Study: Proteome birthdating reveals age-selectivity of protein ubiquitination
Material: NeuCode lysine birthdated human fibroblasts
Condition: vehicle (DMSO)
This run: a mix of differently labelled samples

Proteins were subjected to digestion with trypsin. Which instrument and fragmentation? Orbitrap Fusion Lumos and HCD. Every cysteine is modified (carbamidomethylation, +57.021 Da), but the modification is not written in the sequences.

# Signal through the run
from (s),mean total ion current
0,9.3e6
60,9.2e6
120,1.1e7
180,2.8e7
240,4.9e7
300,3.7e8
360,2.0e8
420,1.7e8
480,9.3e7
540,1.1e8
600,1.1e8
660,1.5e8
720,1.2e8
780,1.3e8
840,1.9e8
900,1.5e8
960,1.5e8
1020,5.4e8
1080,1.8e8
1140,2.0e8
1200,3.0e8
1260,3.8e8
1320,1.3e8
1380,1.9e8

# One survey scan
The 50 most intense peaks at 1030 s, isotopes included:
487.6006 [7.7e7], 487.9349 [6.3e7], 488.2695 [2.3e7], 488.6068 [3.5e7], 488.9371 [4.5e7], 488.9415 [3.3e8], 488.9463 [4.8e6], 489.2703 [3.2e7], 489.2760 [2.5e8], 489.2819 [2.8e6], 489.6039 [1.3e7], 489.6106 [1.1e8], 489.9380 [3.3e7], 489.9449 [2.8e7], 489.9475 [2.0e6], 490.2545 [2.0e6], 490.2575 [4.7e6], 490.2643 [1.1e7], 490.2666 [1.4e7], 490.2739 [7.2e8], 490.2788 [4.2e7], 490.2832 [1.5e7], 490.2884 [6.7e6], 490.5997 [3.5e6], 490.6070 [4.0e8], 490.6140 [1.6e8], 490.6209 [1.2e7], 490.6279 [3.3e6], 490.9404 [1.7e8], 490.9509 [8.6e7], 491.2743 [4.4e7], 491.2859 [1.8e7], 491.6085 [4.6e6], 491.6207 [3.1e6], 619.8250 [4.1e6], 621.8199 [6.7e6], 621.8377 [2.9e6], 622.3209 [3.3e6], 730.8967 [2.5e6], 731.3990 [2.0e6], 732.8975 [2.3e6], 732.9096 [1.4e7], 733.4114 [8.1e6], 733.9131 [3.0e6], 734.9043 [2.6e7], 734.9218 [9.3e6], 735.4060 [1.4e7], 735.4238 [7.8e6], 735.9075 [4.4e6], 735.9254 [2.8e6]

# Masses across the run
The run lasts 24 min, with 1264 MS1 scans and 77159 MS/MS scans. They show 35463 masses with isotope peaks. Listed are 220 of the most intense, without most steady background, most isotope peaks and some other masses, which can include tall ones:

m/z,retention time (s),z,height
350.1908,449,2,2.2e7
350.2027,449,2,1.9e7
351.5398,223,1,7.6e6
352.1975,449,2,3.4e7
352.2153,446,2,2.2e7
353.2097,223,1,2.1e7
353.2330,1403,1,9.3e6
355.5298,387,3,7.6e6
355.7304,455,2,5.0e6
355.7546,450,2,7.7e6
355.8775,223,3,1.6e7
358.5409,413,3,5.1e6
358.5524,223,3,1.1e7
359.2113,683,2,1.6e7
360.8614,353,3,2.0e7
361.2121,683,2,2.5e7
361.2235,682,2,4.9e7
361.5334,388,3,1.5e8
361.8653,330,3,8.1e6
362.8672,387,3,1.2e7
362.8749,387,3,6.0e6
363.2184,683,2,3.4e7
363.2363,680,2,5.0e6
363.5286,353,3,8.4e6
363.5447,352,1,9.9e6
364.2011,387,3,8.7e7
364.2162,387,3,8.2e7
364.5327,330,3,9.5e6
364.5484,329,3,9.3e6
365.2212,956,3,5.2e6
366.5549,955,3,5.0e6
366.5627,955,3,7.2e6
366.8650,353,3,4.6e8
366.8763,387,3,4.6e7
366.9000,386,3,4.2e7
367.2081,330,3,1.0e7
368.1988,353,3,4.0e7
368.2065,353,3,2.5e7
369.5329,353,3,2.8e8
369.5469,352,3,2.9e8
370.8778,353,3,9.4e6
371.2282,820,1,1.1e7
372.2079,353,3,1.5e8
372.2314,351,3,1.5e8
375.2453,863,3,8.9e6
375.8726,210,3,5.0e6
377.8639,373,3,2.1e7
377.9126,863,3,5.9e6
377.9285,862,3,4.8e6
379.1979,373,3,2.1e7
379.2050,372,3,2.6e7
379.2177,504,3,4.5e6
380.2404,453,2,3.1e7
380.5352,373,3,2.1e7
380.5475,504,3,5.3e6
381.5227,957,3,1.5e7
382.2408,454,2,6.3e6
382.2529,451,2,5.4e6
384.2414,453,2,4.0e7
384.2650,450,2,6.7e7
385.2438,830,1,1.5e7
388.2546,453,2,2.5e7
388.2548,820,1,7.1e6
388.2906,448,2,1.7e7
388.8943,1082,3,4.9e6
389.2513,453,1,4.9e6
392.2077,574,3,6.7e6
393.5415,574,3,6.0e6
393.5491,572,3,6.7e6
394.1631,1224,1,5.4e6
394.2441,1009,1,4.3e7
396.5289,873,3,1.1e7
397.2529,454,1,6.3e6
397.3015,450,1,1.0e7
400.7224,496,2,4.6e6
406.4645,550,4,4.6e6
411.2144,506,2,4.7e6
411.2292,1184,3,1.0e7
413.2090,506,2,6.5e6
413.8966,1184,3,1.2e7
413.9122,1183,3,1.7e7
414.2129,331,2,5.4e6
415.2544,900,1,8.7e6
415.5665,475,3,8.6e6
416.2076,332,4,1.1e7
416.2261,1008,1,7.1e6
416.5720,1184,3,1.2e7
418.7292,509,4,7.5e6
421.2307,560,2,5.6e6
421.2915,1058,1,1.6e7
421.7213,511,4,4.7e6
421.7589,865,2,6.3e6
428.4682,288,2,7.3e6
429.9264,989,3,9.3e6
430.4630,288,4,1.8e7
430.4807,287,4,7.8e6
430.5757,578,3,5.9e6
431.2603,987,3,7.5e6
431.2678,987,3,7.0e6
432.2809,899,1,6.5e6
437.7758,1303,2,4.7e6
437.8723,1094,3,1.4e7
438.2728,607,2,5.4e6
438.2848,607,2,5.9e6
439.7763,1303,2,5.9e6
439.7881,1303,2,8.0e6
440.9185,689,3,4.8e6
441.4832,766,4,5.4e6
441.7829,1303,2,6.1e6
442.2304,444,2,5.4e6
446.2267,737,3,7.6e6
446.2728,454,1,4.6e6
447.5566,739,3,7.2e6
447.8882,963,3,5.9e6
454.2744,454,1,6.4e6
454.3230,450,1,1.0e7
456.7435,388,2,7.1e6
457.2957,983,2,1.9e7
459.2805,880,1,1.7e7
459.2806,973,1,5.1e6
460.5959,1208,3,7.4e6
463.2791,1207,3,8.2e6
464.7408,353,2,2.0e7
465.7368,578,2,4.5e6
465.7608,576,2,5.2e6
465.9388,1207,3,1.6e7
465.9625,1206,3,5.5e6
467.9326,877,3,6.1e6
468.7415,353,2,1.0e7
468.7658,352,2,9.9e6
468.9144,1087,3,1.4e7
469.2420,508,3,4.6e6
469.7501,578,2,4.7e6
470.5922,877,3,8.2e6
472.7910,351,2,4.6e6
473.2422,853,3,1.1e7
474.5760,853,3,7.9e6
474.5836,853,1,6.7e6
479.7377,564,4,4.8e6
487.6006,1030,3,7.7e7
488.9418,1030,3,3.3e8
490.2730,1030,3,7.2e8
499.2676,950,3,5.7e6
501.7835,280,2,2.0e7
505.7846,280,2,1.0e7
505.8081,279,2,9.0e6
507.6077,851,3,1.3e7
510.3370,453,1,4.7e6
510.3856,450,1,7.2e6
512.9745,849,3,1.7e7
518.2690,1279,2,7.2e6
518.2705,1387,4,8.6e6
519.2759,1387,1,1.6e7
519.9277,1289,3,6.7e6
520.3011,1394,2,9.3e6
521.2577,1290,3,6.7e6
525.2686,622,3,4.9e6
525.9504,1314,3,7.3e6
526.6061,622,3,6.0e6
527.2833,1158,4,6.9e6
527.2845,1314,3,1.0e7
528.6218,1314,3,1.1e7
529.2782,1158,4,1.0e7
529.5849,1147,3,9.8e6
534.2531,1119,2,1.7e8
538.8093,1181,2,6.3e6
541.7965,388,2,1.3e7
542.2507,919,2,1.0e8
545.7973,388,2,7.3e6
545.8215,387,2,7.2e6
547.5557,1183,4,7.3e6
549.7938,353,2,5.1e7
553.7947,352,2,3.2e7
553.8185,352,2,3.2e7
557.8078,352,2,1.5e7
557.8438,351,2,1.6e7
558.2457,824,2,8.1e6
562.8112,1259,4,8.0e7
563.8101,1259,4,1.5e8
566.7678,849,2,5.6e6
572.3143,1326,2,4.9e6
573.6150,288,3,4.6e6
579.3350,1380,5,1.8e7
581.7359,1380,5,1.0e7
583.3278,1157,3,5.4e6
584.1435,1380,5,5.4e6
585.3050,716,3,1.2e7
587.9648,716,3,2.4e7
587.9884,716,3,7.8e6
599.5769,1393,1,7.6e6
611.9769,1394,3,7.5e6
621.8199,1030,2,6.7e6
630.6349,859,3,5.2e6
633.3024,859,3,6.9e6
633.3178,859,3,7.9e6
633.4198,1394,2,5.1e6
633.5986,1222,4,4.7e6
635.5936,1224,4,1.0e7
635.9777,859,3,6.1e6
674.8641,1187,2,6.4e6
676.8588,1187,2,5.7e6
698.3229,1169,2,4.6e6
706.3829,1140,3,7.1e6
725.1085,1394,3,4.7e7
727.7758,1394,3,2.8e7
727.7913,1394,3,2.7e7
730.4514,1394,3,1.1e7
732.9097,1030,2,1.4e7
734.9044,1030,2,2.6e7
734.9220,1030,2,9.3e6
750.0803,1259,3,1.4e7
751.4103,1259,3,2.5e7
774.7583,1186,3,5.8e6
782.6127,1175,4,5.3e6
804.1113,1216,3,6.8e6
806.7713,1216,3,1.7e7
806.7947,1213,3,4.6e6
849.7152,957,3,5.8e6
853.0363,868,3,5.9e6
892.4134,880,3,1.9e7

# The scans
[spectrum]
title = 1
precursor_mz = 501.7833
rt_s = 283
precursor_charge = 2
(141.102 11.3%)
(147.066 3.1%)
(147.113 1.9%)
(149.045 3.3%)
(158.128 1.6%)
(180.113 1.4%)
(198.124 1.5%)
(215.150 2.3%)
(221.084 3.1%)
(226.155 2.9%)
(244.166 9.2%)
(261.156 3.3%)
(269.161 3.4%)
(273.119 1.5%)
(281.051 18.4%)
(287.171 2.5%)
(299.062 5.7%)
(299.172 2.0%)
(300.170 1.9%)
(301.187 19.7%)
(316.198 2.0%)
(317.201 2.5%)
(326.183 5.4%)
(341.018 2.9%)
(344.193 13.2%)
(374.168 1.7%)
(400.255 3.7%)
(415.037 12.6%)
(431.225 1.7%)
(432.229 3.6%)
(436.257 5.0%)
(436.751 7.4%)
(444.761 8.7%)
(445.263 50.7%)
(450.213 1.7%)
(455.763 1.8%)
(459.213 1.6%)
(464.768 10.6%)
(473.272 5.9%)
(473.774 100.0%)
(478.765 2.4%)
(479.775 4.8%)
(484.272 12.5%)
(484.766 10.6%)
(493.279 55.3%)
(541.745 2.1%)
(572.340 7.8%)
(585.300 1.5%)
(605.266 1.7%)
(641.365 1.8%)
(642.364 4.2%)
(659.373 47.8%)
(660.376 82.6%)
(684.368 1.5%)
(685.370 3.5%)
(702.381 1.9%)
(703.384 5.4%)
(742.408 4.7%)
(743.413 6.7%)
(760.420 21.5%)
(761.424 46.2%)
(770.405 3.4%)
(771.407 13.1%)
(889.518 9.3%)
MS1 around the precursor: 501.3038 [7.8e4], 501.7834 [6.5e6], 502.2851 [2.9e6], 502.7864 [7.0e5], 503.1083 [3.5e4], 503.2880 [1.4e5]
Call: K[GG]TSATVGPK, 99%
From: Histone H2AX (H2AX, P16104)
Labelled peaks: 147.113 y1+ +K; 244.166 y2+ +P; 301.187 y3+ +G; 400.255 y4+ +V; 572.340 y6+ +AT; 659.373 y7+ +S; 760.420 y8+ +T; 344.193 b2+ +K[GG]T; 431.225 b3+ +S; 702.381 b6+ +ATV; 226.155 y2-H2O+; 484.272 y5-NH3+; 641.365 y7-H2O+; 742.408 y8-H2O+; 326.183 b2-H2O+; 585.300 b5-H2O+; 684.368 b6-H2O+; 215.150 a1+; 316.198 a2+

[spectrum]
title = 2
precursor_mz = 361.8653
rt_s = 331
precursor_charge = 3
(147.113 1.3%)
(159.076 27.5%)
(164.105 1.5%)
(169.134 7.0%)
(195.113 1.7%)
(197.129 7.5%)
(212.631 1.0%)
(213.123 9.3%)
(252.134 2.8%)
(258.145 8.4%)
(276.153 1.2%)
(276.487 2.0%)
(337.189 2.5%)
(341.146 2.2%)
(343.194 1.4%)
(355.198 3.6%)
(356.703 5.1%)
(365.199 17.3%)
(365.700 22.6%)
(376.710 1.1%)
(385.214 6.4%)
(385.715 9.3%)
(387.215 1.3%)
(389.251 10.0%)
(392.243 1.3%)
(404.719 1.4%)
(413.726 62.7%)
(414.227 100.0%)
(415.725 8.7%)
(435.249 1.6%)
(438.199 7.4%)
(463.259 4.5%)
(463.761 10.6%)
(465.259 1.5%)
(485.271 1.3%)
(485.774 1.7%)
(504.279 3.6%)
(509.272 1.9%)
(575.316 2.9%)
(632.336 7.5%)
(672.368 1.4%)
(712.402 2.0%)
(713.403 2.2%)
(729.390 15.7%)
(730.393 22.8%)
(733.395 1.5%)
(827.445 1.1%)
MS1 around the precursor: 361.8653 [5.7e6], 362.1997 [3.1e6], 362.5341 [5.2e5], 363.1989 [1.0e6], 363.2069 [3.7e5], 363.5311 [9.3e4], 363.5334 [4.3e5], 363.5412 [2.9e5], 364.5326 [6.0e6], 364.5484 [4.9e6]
Call: SAVPPGADK[GG]K, 95%
From: Small ribosomal subunit protein eS10 (RPS10, P46783)
Labelled peaks: 147.113 y1+ +K; 389.251 y2+ +K[GG]; 504.279 y3+ +D; 575.316 y4+ +A; 632.336 y5+ +G; 729.390 y6+ +P; 365.199 y6++; 413.726 y7++ +P; 276.153 y7+++; 463.259 y8++ +V; 159.076 b2+ +SA; 258.145 b3+ +V; 355.198 b4+ +P; 509.272 b6+ +PG; 404.719 y7-H2O++; 337.189 b4-H2O+; 169.134 int VP-CO; 195.113 int PP; 197.129 int VP; 252.134 int PPG; 341.146 int PGAD; 438.199 int PPGAD

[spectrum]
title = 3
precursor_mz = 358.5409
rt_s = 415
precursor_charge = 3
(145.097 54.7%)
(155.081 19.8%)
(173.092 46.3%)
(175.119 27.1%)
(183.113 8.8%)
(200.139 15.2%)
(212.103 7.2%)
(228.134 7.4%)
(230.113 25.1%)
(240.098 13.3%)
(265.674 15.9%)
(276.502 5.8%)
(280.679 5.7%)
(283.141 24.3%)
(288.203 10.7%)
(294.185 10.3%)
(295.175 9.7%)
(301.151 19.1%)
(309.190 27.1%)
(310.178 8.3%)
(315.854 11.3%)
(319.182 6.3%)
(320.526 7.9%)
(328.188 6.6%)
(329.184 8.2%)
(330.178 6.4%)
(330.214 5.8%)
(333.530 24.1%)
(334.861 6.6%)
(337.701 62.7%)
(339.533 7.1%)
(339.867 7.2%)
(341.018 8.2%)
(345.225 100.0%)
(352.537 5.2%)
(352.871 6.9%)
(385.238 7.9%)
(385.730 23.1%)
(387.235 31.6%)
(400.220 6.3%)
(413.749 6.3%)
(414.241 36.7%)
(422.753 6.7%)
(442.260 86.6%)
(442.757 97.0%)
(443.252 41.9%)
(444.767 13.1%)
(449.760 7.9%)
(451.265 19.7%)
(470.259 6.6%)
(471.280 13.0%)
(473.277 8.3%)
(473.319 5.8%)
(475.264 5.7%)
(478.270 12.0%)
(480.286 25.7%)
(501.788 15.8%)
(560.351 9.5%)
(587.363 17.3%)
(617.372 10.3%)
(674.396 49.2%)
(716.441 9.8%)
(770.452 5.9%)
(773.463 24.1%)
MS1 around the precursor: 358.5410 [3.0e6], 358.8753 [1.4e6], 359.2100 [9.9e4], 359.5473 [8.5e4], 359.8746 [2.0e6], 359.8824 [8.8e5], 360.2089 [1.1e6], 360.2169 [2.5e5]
Call: ATQVSK[GG]GIR, 99%
From: Gelsolin (GSN, P06396)
Labelled peaks: 175.119 y1+ +R; 288.203 y2+ +I; 345.225 y3+ +G; 587.363 y4+ +K[GG]; 294.185 y4++; 674.396 y5+ +S; 337.701 y5++; 773.463 y6+ +V; 387.235 y6++; 451.265 y7++ +Q; 501.788 y8++ +T; 334.861 y8+++; 173.092 b2+ +AT; 301.151 b3+ +Q; 400.220 b4+ +V; 329.184 y5-NH3++; 442.260 y7-H2O++; 155.081 b2-H2O+; 283.141 b3-H2O+; 145.097 a2+; 352.537 prec-H2O+++; 200.139 int QV-CO; 212.103 int TQ-H2O; 228.134 int QV; 230.113 int TQ; 330.178 int SK[GG]; 352.871 prec-H2O+++ iso1; 442.757 y7-H2O++ iso1

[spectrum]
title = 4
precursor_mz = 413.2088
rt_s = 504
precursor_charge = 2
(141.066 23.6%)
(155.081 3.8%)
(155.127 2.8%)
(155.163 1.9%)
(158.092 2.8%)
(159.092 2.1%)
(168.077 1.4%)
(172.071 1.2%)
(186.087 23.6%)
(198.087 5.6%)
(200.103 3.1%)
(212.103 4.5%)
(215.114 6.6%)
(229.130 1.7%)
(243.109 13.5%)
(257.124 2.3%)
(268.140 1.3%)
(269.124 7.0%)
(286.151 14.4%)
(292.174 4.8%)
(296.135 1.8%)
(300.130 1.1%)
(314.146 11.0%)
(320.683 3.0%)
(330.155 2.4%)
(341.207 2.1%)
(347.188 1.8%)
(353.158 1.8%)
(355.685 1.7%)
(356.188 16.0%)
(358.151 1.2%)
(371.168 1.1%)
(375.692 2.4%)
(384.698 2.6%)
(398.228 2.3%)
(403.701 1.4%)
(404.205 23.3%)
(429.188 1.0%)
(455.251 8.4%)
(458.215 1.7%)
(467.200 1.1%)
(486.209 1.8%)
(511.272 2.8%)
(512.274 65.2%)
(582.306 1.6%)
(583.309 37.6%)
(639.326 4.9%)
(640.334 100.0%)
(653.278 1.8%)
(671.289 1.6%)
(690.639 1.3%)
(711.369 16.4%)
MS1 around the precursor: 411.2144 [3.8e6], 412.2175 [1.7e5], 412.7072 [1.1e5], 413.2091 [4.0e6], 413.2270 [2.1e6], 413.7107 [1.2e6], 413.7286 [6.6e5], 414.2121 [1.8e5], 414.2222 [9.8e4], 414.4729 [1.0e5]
Call: GGAGAGGGWK[Label:13C(6)15N(2)], 99%
From: Golgi apparatus protein 1 (GLG1, Q92896)
Labelled peaks: 155.127 y1+ +K[Label:13C(6)15N(2)]; 341.207 y2+ +W; 398.228 y3+ +G; 455.251 y4+ +G; 512.274 y5+ +G; 583.309 y6+ +A; 640.334 y7+ +G; 711.369 y8+ +A; 356.188 y8++; 384.698 y9++ +G; 186.087 b3+ +GGA; 243.109 b4+ +G; 314.146 b5+ +A; 371.168 b6+ +G; 671.289 b9+ +GGW; 168.077 b3-H2O+; 296.135 b5-H2O+; 353.158 b6-H2O+; 467.200 b8-H2O+; 653.278 b9-H2O+; 158.092 a3+; 215.114 a4+; 286.151 a5+; 404.205 prec-H2O++; 172.071 int GGG; 200.103 int AGA; 257.124 int GAGA; 358.151 int GGGW; 159.092 imm(W)

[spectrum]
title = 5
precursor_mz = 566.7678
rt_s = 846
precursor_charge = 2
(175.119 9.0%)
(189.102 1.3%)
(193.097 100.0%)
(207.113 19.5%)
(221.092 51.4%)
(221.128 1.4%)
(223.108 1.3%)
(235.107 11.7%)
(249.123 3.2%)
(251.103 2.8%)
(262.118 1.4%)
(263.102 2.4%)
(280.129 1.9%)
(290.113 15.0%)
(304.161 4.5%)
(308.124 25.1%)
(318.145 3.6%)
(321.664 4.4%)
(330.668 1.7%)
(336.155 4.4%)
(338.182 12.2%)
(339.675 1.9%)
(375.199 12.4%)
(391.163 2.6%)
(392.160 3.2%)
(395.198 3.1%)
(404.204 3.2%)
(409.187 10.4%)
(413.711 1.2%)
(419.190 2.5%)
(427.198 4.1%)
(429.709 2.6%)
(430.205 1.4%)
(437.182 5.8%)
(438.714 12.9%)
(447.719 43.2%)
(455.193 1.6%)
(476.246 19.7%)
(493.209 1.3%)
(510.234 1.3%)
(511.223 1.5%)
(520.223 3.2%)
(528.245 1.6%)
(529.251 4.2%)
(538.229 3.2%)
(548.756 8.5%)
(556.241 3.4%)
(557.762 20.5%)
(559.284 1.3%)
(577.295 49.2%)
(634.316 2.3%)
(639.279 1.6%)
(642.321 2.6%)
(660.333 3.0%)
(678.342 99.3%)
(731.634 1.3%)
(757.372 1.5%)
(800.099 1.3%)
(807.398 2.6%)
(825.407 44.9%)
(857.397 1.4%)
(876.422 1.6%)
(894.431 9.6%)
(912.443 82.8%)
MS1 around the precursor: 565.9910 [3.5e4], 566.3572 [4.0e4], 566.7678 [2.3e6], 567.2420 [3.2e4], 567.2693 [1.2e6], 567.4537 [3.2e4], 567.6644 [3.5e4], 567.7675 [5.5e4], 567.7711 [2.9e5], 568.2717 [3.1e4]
Call: GYSFTTTAER, 99%
From: Actin, cytoplasmic 2 (ACTG1, P63261) (or a close relative)
Labelled peaks: 175.119 y1+ +R; 304.161 y2+ +E; 375.199 y3+ +A; 476.246 y4+ +T; 577.295 y5+ +T; 678.342 y6+ +T; 339.675 y6++; 825.407 y7+ +F; 912.443 y8+ +S; 221.092 b2+ +GY; 308.124 b3+ +S; 455.193 b4+ +F; 556.241 b5+ +T; 559.284 y5-H2O+; 660.333 y6-H2O+; 330.668 y6-H2O++; 807.398 y7-H2O+; 404.204 y7-H2O++; 894.431 y8-H2O+; 447.719 y8-H2O++; 529.251 y9-H2O++; 290.113 b3-H2O+; 437.182 b4-H2O+; 538.229 b5-H2O+; 639.279 b6-H2O+; 193.097 a2+; 280.129 a3+; 427.198 a4+; 528.245 a5+; 557.762 prec-H2O++; 207.113 int SF-CO; 221.128 int FT-CO; 223.108 int YS-CO; 235.107 int SF; 249.123 int FT; 251.103 int YS; 318.145 int SFT-H2O; 336.155 int SFT

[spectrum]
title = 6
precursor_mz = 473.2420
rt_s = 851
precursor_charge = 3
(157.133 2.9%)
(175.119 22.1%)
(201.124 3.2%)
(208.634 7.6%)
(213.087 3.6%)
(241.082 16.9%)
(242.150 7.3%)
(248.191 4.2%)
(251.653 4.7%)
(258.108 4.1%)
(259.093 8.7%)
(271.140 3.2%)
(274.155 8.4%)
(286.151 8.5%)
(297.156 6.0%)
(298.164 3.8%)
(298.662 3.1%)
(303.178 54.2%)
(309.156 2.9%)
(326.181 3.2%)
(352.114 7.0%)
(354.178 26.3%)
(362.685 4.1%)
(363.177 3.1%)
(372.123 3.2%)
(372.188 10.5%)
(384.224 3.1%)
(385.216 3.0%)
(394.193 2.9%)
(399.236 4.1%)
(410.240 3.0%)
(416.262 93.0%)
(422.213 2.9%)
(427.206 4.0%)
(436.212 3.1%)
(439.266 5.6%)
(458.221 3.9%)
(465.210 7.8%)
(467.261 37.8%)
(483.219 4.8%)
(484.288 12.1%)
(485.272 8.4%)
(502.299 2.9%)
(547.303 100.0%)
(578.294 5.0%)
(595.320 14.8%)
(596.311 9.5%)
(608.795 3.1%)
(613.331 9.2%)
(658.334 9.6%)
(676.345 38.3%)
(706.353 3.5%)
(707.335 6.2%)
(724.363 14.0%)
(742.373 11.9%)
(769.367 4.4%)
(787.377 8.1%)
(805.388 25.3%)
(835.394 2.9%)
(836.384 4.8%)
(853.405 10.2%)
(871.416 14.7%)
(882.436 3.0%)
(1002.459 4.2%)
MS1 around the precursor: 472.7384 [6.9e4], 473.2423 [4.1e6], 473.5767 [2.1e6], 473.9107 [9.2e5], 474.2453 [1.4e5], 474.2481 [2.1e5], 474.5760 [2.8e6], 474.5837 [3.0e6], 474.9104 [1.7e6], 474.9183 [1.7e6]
Call: EK[GG]LQEEMLQR, 99%
From: Vimentin (VIM, P08670)
Labelled peaks: 175.119 y1+ +R; 303.178 y2+ +Q; 416.262 y3+ +L; 208.634 y3++; 547.303 y4+ +M; 274.155 y4++; 676.345 y5+ +E; 805.388 y6+ +E; 372.188 b2+ +EK[GG]; 485.272 b3+ +L; 613.331 b4+ +Q; 742.373 b5+ +E; 871.416 b6+ +E; 436.212 b6++; 1002.459 b7+ +M; 286.151 y2-NH3+; 399.236 y3-NH3+; 658.334 y5-H2O+; 787.377 y6-H2O+; 394.193 y6-H2O++; 458.221 y7-H2O++; 354.178 b2-H2O+; 467.261 b3-H2O+; 595.320 b4-H2O+; 596.311 b4-NH3+; 298.164 b4-H2O++; 724.363 b5-H2O+; 362.685 b5-H2O++; 363.177 b5-NH3++; 853.405 b6-H2O+; 427.206 b6-H2O++; 241.082 int EE-H2O; 242.150 int LQ; 258.108 int QE; 259.093 int EE; 484.288 int K[GG]LQ

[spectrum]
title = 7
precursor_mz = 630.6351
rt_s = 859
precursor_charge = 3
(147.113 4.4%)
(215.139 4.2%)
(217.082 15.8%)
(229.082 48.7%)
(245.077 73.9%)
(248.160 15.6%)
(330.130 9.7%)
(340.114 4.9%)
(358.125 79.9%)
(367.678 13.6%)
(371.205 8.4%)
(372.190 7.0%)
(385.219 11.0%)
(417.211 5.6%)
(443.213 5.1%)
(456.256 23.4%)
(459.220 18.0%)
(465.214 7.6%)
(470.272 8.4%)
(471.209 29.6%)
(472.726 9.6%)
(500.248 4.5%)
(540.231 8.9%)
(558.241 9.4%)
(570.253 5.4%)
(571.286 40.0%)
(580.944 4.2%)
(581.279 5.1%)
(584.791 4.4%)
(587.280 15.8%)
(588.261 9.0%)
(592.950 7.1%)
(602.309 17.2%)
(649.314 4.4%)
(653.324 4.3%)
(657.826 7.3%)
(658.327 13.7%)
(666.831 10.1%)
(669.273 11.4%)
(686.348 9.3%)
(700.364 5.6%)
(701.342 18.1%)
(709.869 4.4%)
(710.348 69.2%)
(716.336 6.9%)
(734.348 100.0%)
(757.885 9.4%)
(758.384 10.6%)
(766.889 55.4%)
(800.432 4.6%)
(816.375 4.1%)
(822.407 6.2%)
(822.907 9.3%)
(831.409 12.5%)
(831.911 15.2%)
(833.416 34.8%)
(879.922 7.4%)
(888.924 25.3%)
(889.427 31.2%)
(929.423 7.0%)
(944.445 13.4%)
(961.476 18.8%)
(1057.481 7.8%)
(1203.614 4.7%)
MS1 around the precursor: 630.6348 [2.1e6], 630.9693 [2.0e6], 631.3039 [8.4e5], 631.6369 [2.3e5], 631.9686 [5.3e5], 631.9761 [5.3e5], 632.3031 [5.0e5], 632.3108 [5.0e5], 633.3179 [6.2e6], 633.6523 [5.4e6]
Call: [Acetyl]-ADELSEK[GG]QVYDAHTK, 99%
From: Caveolin-1 (CAV1, Q03135)
Labelled peaks: 147.113 y1+ +K; 248.160 y2+ +T; 385.219 y3+ +H; 456.256 y4+ +A; 571.286 y5+ +D; 734.348 y6+ +Y; 367.678 y6++; 833.416 y7+ +V; 417.211 y7++; 961.476 y8+ +Q; 1203.614 y9+ +K[GG]; 602.309 y9++; 666.831 y10++ +E; 710.348 y11++ +S; 766.889 y12++ +L; 831.409 y13++ +E; 888.924 y14++ +D; 592.950 y14+++; 229.082 b2+ +[Acetyl]-AD; 358.125 b3+ +E; 471.209 b4+ +L; 558.241 b5+ +S; 929.423 b7+ +EK[GG]; 465.214 b7++; 1057.481 b8+ +Q; 716.336 y6-H2O+; 944.445 y8-NH3+; 472.726 y8-NH3++; 657.826 y10-H2O++; 701.342 y11-H2O++; 757.885 y12-H2O++; 758.384 y12-NH3++; 822.407 y13-H2O++; 879.922 y14-H2O++; 340.114 b3-H2O+; 540.231 b5-H2O+; 669.273 b6-H2O+; 330.130 a3+; 443.213 a4+; 217.082 int SE; 245.077 int DE; 371.205 int K[GG]Q; 372.190 int EK[GG]; 459.220 int SEK[GG]; 470.272 int K[GG]QV; 500.248 int EK[GG]Q; 587.280 int SEK[GG]Q; 822.907 y13-H2O++ iso1; 831.911 y13++ iso1; 889.427 y14++ iso1

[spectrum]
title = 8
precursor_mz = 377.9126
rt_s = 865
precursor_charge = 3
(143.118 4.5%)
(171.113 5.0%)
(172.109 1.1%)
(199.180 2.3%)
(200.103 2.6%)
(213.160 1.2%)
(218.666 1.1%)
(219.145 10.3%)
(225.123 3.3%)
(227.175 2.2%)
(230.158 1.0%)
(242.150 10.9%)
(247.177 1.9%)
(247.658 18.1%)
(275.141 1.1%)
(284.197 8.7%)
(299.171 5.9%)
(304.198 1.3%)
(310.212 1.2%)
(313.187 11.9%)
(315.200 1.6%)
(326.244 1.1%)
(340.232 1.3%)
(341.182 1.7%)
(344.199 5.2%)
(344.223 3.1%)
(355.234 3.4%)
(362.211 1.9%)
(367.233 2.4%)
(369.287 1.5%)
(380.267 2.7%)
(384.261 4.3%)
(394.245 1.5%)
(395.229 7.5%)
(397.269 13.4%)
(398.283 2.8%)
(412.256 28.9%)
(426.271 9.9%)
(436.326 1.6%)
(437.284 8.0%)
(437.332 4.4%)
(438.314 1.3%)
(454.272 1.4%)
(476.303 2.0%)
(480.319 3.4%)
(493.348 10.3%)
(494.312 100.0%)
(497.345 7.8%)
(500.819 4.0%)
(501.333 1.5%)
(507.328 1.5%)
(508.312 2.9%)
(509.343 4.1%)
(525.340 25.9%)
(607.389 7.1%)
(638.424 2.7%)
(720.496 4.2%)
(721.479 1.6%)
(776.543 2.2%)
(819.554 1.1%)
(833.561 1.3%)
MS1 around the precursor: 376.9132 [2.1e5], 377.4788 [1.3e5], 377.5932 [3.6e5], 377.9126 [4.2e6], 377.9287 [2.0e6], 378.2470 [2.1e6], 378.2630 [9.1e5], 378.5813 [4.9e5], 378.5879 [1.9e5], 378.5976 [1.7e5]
Call: ALNLIGKKFK, 70%
From: A-kinase anchor protein 1, mitochondrial (AKAP1, Q92667), if the peptide is right
Labelled peaks: 607.389 y5+; 304.198 y5++; 833.561 y7+ +LI; 299.171 b3+ +ALN; 412.256 b4+ +L; 525.340 b5+ +I; 394.245 b4-H2O+; 395.229 b4-NH3+; 507.328 b5-H2O+; 508.312 b5-NH3+; 384.261 a4+; 497.345 a5+; 284.197 int LIG

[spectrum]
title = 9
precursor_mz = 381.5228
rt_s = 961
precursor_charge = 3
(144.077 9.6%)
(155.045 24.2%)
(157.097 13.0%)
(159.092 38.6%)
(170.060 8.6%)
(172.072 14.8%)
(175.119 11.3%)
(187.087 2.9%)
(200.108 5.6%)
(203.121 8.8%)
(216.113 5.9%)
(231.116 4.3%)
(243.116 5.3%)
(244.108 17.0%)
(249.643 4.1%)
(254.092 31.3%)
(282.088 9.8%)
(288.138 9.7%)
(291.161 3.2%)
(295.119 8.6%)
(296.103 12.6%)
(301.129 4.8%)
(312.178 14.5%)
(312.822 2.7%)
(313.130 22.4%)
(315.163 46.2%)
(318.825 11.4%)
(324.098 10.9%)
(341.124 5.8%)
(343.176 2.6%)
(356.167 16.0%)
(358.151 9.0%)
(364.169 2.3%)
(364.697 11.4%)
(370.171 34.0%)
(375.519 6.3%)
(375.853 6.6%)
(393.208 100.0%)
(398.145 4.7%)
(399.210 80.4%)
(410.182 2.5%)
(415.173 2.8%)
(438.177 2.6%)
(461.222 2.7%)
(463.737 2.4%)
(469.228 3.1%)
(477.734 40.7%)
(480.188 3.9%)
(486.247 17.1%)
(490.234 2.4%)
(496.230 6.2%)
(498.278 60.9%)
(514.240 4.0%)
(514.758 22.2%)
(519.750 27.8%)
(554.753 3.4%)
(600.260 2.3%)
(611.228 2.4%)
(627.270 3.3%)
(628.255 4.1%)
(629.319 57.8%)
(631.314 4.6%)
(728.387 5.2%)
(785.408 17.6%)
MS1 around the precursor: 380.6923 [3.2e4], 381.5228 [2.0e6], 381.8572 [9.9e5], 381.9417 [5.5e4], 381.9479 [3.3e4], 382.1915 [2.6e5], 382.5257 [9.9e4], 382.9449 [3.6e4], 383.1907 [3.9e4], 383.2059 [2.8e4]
Call: NGWGVMVSHR, 99%
From: Alpha-enolase (ENO1, P06733) (or a close relative)
Labelled peaks: 175.119 y1+ +R; 312.178 y2+ +H; 399.210 y3+ +S; 200.108 y3++; 498.278 y4+ +V; 249.643 y4++; 629.319 y5+ +M; 315.163 y5++; 728.387 y6+ +V; 364.697 y6++; 785.408 y7+ +G; 393.208 y7++; 486.247 y8++ +W; 514.758 y9++ +G; 172.072 b2+ +NG; 358.151 b3+ +W; 415.173 b4+ +G; 514.240 b5+ +V; 477.734 y8-NH3++; 155.045 b2-NH3+; 341.124 b3-NH3+; 398.145 b4-NH3+; 496.230 b5-H2O+; 627.270 b6-H2O+; 628.255 b6-NH3+; 144.077 a2+; 375.519 prec-H2O+++; 157.097 int GV; 203.121 int VM-CO; 216.113 int GW-CO; 231.116 int VM; 244.108 int GW; 288.138 int GVM; 301.129 int GWG; 343.176 int WGV; 159.092 imm(W); 375.853 prec-H2O+++ iso1

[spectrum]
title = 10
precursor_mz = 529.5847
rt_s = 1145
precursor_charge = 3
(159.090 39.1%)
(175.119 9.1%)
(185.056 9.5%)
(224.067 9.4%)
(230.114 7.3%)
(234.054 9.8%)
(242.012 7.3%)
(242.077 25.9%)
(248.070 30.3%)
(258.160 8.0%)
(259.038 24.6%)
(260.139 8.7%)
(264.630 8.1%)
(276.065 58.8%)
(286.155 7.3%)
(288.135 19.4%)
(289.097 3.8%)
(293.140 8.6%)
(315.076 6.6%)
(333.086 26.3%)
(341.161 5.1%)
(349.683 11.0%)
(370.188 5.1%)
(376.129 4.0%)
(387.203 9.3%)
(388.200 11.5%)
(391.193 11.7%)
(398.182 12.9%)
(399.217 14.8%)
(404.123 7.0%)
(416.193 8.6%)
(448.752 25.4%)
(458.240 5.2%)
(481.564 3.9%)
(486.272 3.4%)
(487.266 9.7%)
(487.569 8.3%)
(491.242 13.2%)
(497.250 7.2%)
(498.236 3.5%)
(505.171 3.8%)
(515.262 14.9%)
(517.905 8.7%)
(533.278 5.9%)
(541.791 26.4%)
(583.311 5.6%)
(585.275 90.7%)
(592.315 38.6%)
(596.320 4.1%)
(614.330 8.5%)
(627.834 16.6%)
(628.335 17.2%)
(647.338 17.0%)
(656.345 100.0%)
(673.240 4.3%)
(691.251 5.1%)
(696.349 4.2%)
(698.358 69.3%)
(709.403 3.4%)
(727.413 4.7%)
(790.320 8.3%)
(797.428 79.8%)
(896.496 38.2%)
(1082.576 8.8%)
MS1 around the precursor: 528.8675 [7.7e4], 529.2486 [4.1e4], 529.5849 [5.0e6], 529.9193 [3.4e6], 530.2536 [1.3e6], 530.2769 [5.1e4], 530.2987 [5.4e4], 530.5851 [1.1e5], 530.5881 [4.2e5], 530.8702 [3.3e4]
Call: DCGATWVVLGHSER, 99%
From: Triosephosphate isomerase (TPI1, P60174)
Labelled peaks: 175.119 y1+ +R; 391.193 y3+ +SE; 264.630 y4++ +H; 585.275 y5+ +G; 293.140 y5++; 698.358 y6+ +L; 349.683 y6++; 797.428 y7+ +V; 399.217 y7++; 896.496 y8+ +V; 448.752 y8++; 1082.576 y9+ +W; 541.791 y9++; 592.315 y10++ +T; 627.834 y11++ +A; 656.345 y12++ +G; 491.242 y13+++ +C; 276.065 b2+ +DC; 333.086 b3+ +G; 404.123 b4+ +A; 505.171 b5+ +T; 691.251 b6+ +W; 790.320 b7+ +V; 533.278 y9-NH3++; 583.311 y10-H2O++; 647.338 y12-H2O++; 315.076 b3-H2O+; 673.240 b6-H2O+; 248.070 a2+; 376.129 a4+; 230.114 int GAT; 258.160 int WV-CO; 260.139 int TW-CO; 286.155 int WV; 288.135 int TW; 289.097 int CGA; 387.203 int TWV; 416.193 int GATW; 458.240 int ATWV; 486.272 int TWVV; 159.090 imm(W); 628.335 y11++ iso1

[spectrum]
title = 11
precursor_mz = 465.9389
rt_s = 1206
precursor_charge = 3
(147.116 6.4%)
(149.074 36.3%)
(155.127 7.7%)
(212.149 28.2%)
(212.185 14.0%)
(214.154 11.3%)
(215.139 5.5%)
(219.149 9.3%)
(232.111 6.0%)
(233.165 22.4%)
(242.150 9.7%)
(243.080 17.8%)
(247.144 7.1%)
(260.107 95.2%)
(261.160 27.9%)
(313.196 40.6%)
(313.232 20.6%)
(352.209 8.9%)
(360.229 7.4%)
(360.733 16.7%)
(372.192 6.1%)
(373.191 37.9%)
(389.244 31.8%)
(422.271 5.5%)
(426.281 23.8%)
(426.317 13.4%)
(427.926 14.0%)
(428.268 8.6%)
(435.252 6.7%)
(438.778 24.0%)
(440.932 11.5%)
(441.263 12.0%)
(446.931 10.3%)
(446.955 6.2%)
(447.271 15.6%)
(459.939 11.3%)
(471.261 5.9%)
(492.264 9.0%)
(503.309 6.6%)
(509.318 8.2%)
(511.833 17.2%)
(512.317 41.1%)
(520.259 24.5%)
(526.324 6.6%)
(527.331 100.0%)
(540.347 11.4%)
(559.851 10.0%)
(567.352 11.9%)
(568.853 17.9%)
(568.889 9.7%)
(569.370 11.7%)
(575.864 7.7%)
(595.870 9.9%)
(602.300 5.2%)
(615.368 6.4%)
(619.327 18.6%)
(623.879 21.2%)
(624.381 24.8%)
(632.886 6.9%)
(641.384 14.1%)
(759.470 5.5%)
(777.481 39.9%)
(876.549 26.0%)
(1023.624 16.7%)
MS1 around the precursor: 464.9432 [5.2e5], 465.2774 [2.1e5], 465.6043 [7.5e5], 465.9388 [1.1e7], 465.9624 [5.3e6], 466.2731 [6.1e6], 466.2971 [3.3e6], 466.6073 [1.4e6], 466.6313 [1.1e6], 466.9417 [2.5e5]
Call: GGMQIFVK[Label:13C(6)15N(2)]TLTGK[Label:13C(6)15N(2)], 99%
From: Polyubiquitin-C (UBC, P0CG48) (or a close relative)
Labelled peaks: 155.127 y1+ +K[Label:13C(6)15N(2)]; 212.149 y2+ +G; 313.196 y3+ +T; 426.281 y4+ +L; 527.331 y5+ +T; 511.833 y9++; 575.864 y10++ +Q; 641.384 y11++ +M; 427.926 y11+++; 446.931 y12+++ +G; 509.318 y5-H2O+; 567.352 y10-NH3++; 459.939 prec-H2O+++; 360.229 int IFV; 373.191 int MQI; 520.259 int MQIF

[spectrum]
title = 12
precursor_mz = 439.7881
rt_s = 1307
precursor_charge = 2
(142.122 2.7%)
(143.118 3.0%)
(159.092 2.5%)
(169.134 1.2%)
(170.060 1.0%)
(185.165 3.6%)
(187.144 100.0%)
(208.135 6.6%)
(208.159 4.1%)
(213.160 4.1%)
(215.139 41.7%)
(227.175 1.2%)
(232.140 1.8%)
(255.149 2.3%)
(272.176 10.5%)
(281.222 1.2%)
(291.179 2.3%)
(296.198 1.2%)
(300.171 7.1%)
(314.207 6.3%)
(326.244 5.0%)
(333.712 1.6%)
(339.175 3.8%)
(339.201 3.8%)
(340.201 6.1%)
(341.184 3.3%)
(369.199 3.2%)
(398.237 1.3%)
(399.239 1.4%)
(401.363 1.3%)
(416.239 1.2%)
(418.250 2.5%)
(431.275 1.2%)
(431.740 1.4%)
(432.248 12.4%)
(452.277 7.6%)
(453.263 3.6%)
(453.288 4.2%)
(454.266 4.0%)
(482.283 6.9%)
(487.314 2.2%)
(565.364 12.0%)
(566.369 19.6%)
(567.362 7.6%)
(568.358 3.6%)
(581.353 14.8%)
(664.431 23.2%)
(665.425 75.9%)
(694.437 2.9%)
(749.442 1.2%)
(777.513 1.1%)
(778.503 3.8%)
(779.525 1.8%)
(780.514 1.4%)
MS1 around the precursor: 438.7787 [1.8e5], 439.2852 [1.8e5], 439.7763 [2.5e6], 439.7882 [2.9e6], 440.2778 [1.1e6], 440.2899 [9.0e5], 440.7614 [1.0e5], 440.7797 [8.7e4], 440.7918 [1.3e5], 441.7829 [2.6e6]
Call: TLVLLMGK[Label:2H(4)], 99%
From: Profilin-1 (PFN1, P07737)
Labelled peaks: 208.159 y2+ +GK[Label:2H(4)]; 339.201 y3+ +M; 452.277 y4+ +L; 565.364 y5+ +L; 664.431 y6+ +V; 777.513 y7+ +L; 215.139 b2+ +TL; 314.207 b3+ +V; 296.198 b3-H2O+; 187.144 a2+; 431.275 prec-NH3++; 185.165 int LV-CO; 213.160 int LV; 227.175 int LL; 326.244 int LVL

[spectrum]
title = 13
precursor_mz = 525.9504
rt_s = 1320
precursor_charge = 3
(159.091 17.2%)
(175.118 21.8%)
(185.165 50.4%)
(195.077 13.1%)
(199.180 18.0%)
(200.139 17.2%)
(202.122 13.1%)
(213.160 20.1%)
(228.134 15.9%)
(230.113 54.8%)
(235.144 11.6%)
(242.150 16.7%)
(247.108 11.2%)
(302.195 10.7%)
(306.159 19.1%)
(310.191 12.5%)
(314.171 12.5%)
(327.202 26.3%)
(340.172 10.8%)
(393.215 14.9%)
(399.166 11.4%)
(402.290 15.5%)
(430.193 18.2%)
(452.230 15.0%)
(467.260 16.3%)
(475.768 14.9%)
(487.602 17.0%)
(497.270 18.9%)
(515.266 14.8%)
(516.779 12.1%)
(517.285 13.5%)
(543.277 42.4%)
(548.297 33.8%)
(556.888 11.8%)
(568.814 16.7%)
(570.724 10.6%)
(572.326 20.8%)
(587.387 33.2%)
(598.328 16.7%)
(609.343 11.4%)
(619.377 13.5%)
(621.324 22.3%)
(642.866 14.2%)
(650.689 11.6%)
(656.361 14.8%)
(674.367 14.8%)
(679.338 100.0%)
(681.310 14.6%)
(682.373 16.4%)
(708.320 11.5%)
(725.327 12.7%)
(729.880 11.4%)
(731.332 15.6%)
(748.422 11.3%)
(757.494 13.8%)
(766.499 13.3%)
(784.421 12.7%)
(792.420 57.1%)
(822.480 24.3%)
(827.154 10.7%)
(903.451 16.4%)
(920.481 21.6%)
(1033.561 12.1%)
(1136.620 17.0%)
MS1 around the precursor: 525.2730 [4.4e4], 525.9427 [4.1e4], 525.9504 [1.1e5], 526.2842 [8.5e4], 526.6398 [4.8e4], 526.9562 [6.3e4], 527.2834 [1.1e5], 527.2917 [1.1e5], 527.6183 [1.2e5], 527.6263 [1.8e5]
Call: TQEAIIQIMK[GG]MR, 99%
From: Cullin-5 (CUL5, Q93034)
Labelled peaks: 175.118 y1+ +R; 306.159 y2+ +M; 548.297 y3+ +K[GG]; 679.338 y4+ +M; 340.172 y4++; 792.420 y5+ +I; 920.481 y6+ +Q; 1033.561 y7+ +I; 517.285 y7++; 609.343 y9++ +AI; 230.113 b2+ +TQ; 430.193 b4+ +EA; 543.277 b5+ +I; 656.361 b6+ +I; 784.421 b7+ +Q; 903.451 y6-NH3+; 452.230 y6-NH3++; 314.171 int EAI

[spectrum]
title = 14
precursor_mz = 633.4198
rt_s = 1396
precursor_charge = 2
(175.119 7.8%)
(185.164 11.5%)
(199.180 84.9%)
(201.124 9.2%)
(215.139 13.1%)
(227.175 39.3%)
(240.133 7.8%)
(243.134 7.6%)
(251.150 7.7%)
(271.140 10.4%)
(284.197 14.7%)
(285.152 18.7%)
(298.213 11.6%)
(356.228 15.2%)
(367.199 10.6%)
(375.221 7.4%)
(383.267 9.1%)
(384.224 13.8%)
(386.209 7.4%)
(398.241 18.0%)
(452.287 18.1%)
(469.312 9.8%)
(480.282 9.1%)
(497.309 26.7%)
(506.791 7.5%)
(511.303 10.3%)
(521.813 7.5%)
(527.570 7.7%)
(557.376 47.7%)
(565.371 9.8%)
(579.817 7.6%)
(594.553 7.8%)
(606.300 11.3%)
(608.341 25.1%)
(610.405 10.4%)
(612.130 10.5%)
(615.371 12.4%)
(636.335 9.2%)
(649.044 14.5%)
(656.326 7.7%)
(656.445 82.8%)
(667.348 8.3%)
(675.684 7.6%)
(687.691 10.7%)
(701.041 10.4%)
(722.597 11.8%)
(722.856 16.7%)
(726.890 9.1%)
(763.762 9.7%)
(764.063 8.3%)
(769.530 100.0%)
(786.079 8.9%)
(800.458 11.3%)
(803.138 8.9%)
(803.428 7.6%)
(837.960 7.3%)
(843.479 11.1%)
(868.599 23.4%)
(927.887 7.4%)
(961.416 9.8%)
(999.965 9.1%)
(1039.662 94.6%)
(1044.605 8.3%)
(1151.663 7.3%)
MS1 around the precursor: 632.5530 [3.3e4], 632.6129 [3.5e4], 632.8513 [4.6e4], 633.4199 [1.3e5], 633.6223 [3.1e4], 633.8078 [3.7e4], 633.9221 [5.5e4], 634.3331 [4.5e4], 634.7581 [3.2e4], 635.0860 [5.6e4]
Call: LLGNVLVVVLAR, 99%
From: Hemoglobin fetal subunit beta (P02081, Bos taurus) (or a close relative), a common contaminant
Labelled peaks: 175.119 y1+ +R; 557.376 y5+; 656.445 y6+ +V; 769.530 y7+ +L; 868.599 y8+ +V; 1039.662 y10+ +GN; 227.175 b2+ +LL; 284.197 b3+ +G; 398.241 b4+ +N; 497.309 b5+ +V; 480.282 b5-NH3+; 199.180 a2+; 469.312 a5+; 271.140 int GNV; 298.213 int VVV; 383.267 int VVLA; 384.224 int LGNV

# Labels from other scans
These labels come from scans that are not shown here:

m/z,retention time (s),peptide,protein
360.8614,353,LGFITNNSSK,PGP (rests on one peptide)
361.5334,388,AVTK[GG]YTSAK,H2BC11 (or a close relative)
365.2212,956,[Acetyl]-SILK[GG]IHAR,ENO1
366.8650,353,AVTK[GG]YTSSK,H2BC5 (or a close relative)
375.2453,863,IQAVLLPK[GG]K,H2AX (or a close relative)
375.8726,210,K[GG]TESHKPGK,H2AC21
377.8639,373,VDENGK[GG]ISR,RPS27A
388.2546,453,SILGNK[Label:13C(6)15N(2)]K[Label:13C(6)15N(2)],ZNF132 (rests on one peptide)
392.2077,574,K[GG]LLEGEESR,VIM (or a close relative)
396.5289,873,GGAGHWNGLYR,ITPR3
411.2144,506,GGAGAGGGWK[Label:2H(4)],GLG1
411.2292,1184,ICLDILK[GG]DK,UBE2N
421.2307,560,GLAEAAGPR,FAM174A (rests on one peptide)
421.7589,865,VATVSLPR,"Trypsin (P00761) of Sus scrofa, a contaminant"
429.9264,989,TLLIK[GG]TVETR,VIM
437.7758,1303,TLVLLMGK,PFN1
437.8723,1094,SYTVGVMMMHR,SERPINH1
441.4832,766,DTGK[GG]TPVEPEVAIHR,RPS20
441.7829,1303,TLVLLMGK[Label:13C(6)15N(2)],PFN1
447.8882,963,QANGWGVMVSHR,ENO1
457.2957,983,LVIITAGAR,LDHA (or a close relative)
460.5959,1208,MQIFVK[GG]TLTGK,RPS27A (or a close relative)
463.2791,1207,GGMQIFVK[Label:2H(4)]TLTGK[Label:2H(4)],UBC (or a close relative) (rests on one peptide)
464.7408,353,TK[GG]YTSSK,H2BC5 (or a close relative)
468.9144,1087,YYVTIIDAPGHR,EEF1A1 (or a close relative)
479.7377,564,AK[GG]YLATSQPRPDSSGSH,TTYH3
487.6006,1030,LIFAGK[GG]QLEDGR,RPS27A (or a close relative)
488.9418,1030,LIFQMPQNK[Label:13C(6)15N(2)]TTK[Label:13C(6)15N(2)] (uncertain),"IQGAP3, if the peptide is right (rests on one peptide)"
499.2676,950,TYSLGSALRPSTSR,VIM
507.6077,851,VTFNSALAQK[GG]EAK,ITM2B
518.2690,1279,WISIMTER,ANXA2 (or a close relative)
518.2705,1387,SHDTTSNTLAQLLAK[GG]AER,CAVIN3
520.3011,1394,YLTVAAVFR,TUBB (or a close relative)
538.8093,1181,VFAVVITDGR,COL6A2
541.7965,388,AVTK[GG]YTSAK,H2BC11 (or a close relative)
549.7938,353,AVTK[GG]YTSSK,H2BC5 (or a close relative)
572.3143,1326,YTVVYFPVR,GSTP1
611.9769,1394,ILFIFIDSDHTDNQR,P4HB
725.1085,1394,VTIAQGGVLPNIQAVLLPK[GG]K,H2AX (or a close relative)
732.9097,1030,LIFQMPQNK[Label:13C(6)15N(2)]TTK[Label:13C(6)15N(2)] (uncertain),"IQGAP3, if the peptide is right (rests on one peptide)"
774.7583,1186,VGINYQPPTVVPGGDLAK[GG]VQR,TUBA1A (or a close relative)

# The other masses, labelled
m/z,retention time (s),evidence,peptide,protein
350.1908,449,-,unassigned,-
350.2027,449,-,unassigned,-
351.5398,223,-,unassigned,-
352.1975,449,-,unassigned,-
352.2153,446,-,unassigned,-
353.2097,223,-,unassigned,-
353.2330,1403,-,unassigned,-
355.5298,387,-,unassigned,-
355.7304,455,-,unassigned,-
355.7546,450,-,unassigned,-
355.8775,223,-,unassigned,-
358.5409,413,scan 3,ATQVSK[GG]GIR,GSN
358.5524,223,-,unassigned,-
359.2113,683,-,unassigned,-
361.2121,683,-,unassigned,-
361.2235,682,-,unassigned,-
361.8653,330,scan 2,SAVPPGADK[GG]K,RPS10
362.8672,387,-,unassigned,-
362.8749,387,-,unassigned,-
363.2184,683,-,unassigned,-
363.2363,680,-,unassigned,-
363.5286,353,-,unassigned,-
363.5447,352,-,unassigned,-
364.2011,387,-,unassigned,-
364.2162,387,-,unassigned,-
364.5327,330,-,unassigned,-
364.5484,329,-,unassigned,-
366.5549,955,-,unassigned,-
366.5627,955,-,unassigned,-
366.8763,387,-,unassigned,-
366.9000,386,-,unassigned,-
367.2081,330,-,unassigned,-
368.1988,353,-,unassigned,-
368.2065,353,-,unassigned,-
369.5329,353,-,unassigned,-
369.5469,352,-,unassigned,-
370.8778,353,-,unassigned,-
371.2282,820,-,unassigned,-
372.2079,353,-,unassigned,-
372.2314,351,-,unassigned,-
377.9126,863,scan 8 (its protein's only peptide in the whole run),ALNLIGKKFK (uncertain),"AKAP1, if the peptide is right (rests on one peptide)"
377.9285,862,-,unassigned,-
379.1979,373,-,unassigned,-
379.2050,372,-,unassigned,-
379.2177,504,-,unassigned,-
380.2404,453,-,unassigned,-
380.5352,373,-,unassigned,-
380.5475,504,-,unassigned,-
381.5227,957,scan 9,NGWGVMVSHR,ENO1 (or a close relative)
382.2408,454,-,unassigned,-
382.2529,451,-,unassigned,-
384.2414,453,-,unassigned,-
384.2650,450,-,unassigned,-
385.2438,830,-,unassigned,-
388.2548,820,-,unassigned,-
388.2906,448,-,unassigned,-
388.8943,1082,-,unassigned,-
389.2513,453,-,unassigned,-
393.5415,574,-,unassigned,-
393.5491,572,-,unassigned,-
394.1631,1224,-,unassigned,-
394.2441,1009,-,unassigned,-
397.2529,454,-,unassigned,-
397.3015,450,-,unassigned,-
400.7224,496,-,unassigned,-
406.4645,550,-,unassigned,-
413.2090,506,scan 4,GGAGAGGGWK[Label:13C(6)15N(2)],GLG1
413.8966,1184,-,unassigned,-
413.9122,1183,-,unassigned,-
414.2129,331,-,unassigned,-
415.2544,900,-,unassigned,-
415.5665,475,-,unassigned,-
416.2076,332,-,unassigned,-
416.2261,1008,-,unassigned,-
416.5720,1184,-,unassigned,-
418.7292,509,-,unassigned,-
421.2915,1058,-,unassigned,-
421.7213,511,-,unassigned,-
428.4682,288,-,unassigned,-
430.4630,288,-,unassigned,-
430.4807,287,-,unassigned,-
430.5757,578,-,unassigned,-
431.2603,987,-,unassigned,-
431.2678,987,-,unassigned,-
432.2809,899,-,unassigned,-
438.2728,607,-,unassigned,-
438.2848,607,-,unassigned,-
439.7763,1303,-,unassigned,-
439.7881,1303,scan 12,TLVLLMGK[Label:2H(4)],PFN1
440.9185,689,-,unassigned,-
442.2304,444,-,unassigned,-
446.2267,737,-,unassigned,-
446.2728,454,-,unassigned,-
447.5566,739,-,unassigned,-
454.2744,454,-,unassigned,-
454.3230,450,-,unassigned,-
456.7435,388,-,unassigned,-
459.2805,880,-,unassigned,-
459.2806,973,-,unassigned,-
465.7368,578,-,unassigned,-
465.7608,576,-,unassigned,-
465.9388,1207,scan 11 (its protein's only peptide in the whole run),GGMQIFVK[Label:13C(6)15N(2)]TLTGK[Label:13C(6)15N(2)],UBC (or a close relative) (rests on one peptide)
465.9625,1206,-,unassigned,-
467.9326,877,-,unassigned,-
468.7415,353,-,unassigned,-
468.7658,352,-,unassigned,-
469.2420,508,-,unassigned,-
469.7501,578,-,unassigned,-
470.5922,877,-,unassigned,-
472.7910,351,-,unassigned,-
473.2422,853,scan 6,EK[GG]LQEEMLQR,VIM
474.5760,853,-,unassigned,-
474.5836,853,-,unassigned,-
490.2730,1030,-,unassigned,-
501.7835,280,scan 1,K[GG]TSATVGPK,H2AX
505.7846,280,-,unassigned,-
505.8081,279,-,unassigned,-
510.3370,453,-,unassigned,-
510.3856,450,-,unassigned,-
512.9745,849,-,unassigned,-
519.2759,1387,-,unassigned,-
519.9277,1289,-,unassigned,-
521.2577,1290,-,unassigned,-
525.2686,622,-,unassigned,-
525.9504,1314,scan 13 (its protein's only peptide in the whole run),TQEAIIQIMK[GG]MR,CUL5 (rests on one peptide)
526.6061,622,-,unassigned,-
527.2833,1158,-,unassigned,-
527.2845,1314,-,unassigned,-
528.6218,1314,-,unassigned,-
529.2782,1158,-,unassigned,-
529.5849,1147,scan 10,DCGATWVVLGHSER,TPI1
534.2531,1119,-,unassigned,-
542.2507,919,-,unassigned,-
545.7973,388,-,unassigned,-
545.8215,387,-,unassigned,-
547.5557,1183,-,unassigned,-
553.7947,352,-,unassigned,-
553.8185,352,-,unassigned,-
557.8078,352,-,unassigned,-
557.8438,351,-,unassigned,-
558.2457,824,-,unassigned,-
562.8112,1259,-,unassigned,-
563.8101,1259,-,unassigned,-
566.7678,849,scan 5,GYSFTTTAER,ACTG1 (or a close relative)
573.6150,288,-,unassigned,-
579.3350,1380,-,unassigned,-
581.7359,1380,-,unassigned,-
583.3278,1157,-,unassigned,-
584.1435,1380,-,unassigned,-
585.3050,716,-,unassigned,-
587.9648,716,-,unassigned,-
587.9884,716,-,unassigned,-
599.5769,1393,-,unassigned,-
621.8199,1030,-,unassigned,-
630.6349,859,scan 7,[Acetyl]-ADELSEK[GG]QVYDAHTK,CAV1
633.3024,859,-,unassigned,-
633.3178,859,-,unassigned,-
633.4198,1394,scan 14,LLGNVLVVVLAR,"Hemoglobin fetal subunit beta (P02081) of Bos taurus (or a close relative), a contaminant"
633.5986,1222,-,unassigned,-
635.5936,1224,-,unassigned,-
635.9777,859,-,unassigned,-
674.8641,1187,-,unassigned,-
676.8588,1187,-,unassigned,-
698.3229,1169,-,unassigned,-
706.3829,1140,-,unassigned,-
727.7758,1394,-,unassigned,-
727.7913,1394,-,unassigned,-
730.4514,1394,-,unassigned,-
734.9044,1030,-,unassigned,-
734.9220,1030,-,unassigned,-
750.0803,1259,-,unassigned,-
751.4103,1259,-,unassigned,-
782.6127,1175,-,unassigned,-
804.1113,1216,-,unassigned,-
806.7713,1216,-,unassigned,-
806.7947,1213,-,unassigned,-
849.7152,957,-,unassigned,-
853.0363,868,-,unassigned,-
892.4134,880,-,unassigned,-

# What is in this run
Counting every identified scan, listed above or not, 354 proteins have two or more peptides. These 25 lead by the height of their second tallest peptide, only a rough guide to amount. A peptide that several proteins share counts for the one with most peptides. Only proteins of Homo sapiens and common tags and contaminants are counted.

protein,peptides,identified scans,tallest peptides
"Ubiquitin-ribosomal protein eS31 fusion protein (RPS27A, P62979)",20,103,7.7e7 5.2e7 2.1e7
"Histone H2B type 1-D (H2BC5, P58876)",12,119,4.6e8 2.0e7 5.1e6
"Histone H2AX (H2AX, P16104)",9,22,4.7e7 2.0e7 8.9e6
"Vimentin (VIM, P08670)",56,118,1.1e7 9.3e6 6.7e6
"Alpha-enolase (ENO1, P06733)",17,39,1.5e7 5.9e6 5.2e6
"Small ribosomal subunit protein uS10 (RPS20, P60866)",6,12,5.4e6 4.5e6 1.9e6
"Actin, cytoplasmic 2 (ACTG1, P63261) (or a close relative)",29,68,5.6e6 4.3e6 2.9e6
"Pyruvate kinase PKM (PKM, P14618)",19,43,4.1e6 3.3e6 5.7e5
"Tubulin alpha-1A chain (TUBA1A, Q71U36) (or a close relative)",21,36,5.8e6 3.2e6 2.8e6
"Serpin H1 (SERPINH1, P50454)",5,21,1.4e7 3.1e6 4.3e5
"Albumin (ALB, P02769, Bos taurus), a common contaminant",19,42,3.8e6 2.9e6 1.4e6
"Ubiquitin-conjugating enzyme E2 N (UBE2N, P61088)",4,7,1.0e7 2.7e6 3.2e5
"Caveolin-1 (CAV1, Q03135)",8,16,5.2e6 2.6e6 1.9e6
"Glyceraldehyde-3-phosphate dehydrogenase (GAPDH, P04406)",22,43,4.2e6 2.3e6 1.5e6
"Myosin-9 (MYH9, P35579)",23,50,4.5e6 1.9e6 1.7e6
"Protein S100-A4 (S100A4, P26447)",5,13,2.5e6 1.9e6 2.1e5
"Prelamin-A/C (LMNA, P02545)",35,43,2.0e6 1.7e6 1.1e6
"Annexin A2 (ANXA2, P07355)",17,23,7.2e6 1.7e6 8.1e5
"CD44 antigen (CD44, P16070)",6,9,3.5e6 1.7e6 9.5e5
"14-3-3 protein zeta/delta (YWHAZ, P63104)",9,13,3.2e6 1.6e6 4.5e5
"Collagen alpha-2(VI) chain (COL6A2, P12110)",5,9,6.3e6 1.6e6 5.0e5
"Trypsin (P00761, Sus scrofa), a common contaminant",2,6,6.3e6 1.5e6
"Vesicle-associated membrane protein 2 (VAMP2, P63027) (or a close relative)",3,5,2.2e6 1.5e6 0
"Elongation factor 1-alpha 1 (EEF1A1, P68104) (or a close relative)",11,61,1.4e7 1.4e6 6.9e5
"Fructose-bisphosphate aldolase A (ALDOA, P04075)",12,22,1.6e6 1.3e6 3.5e5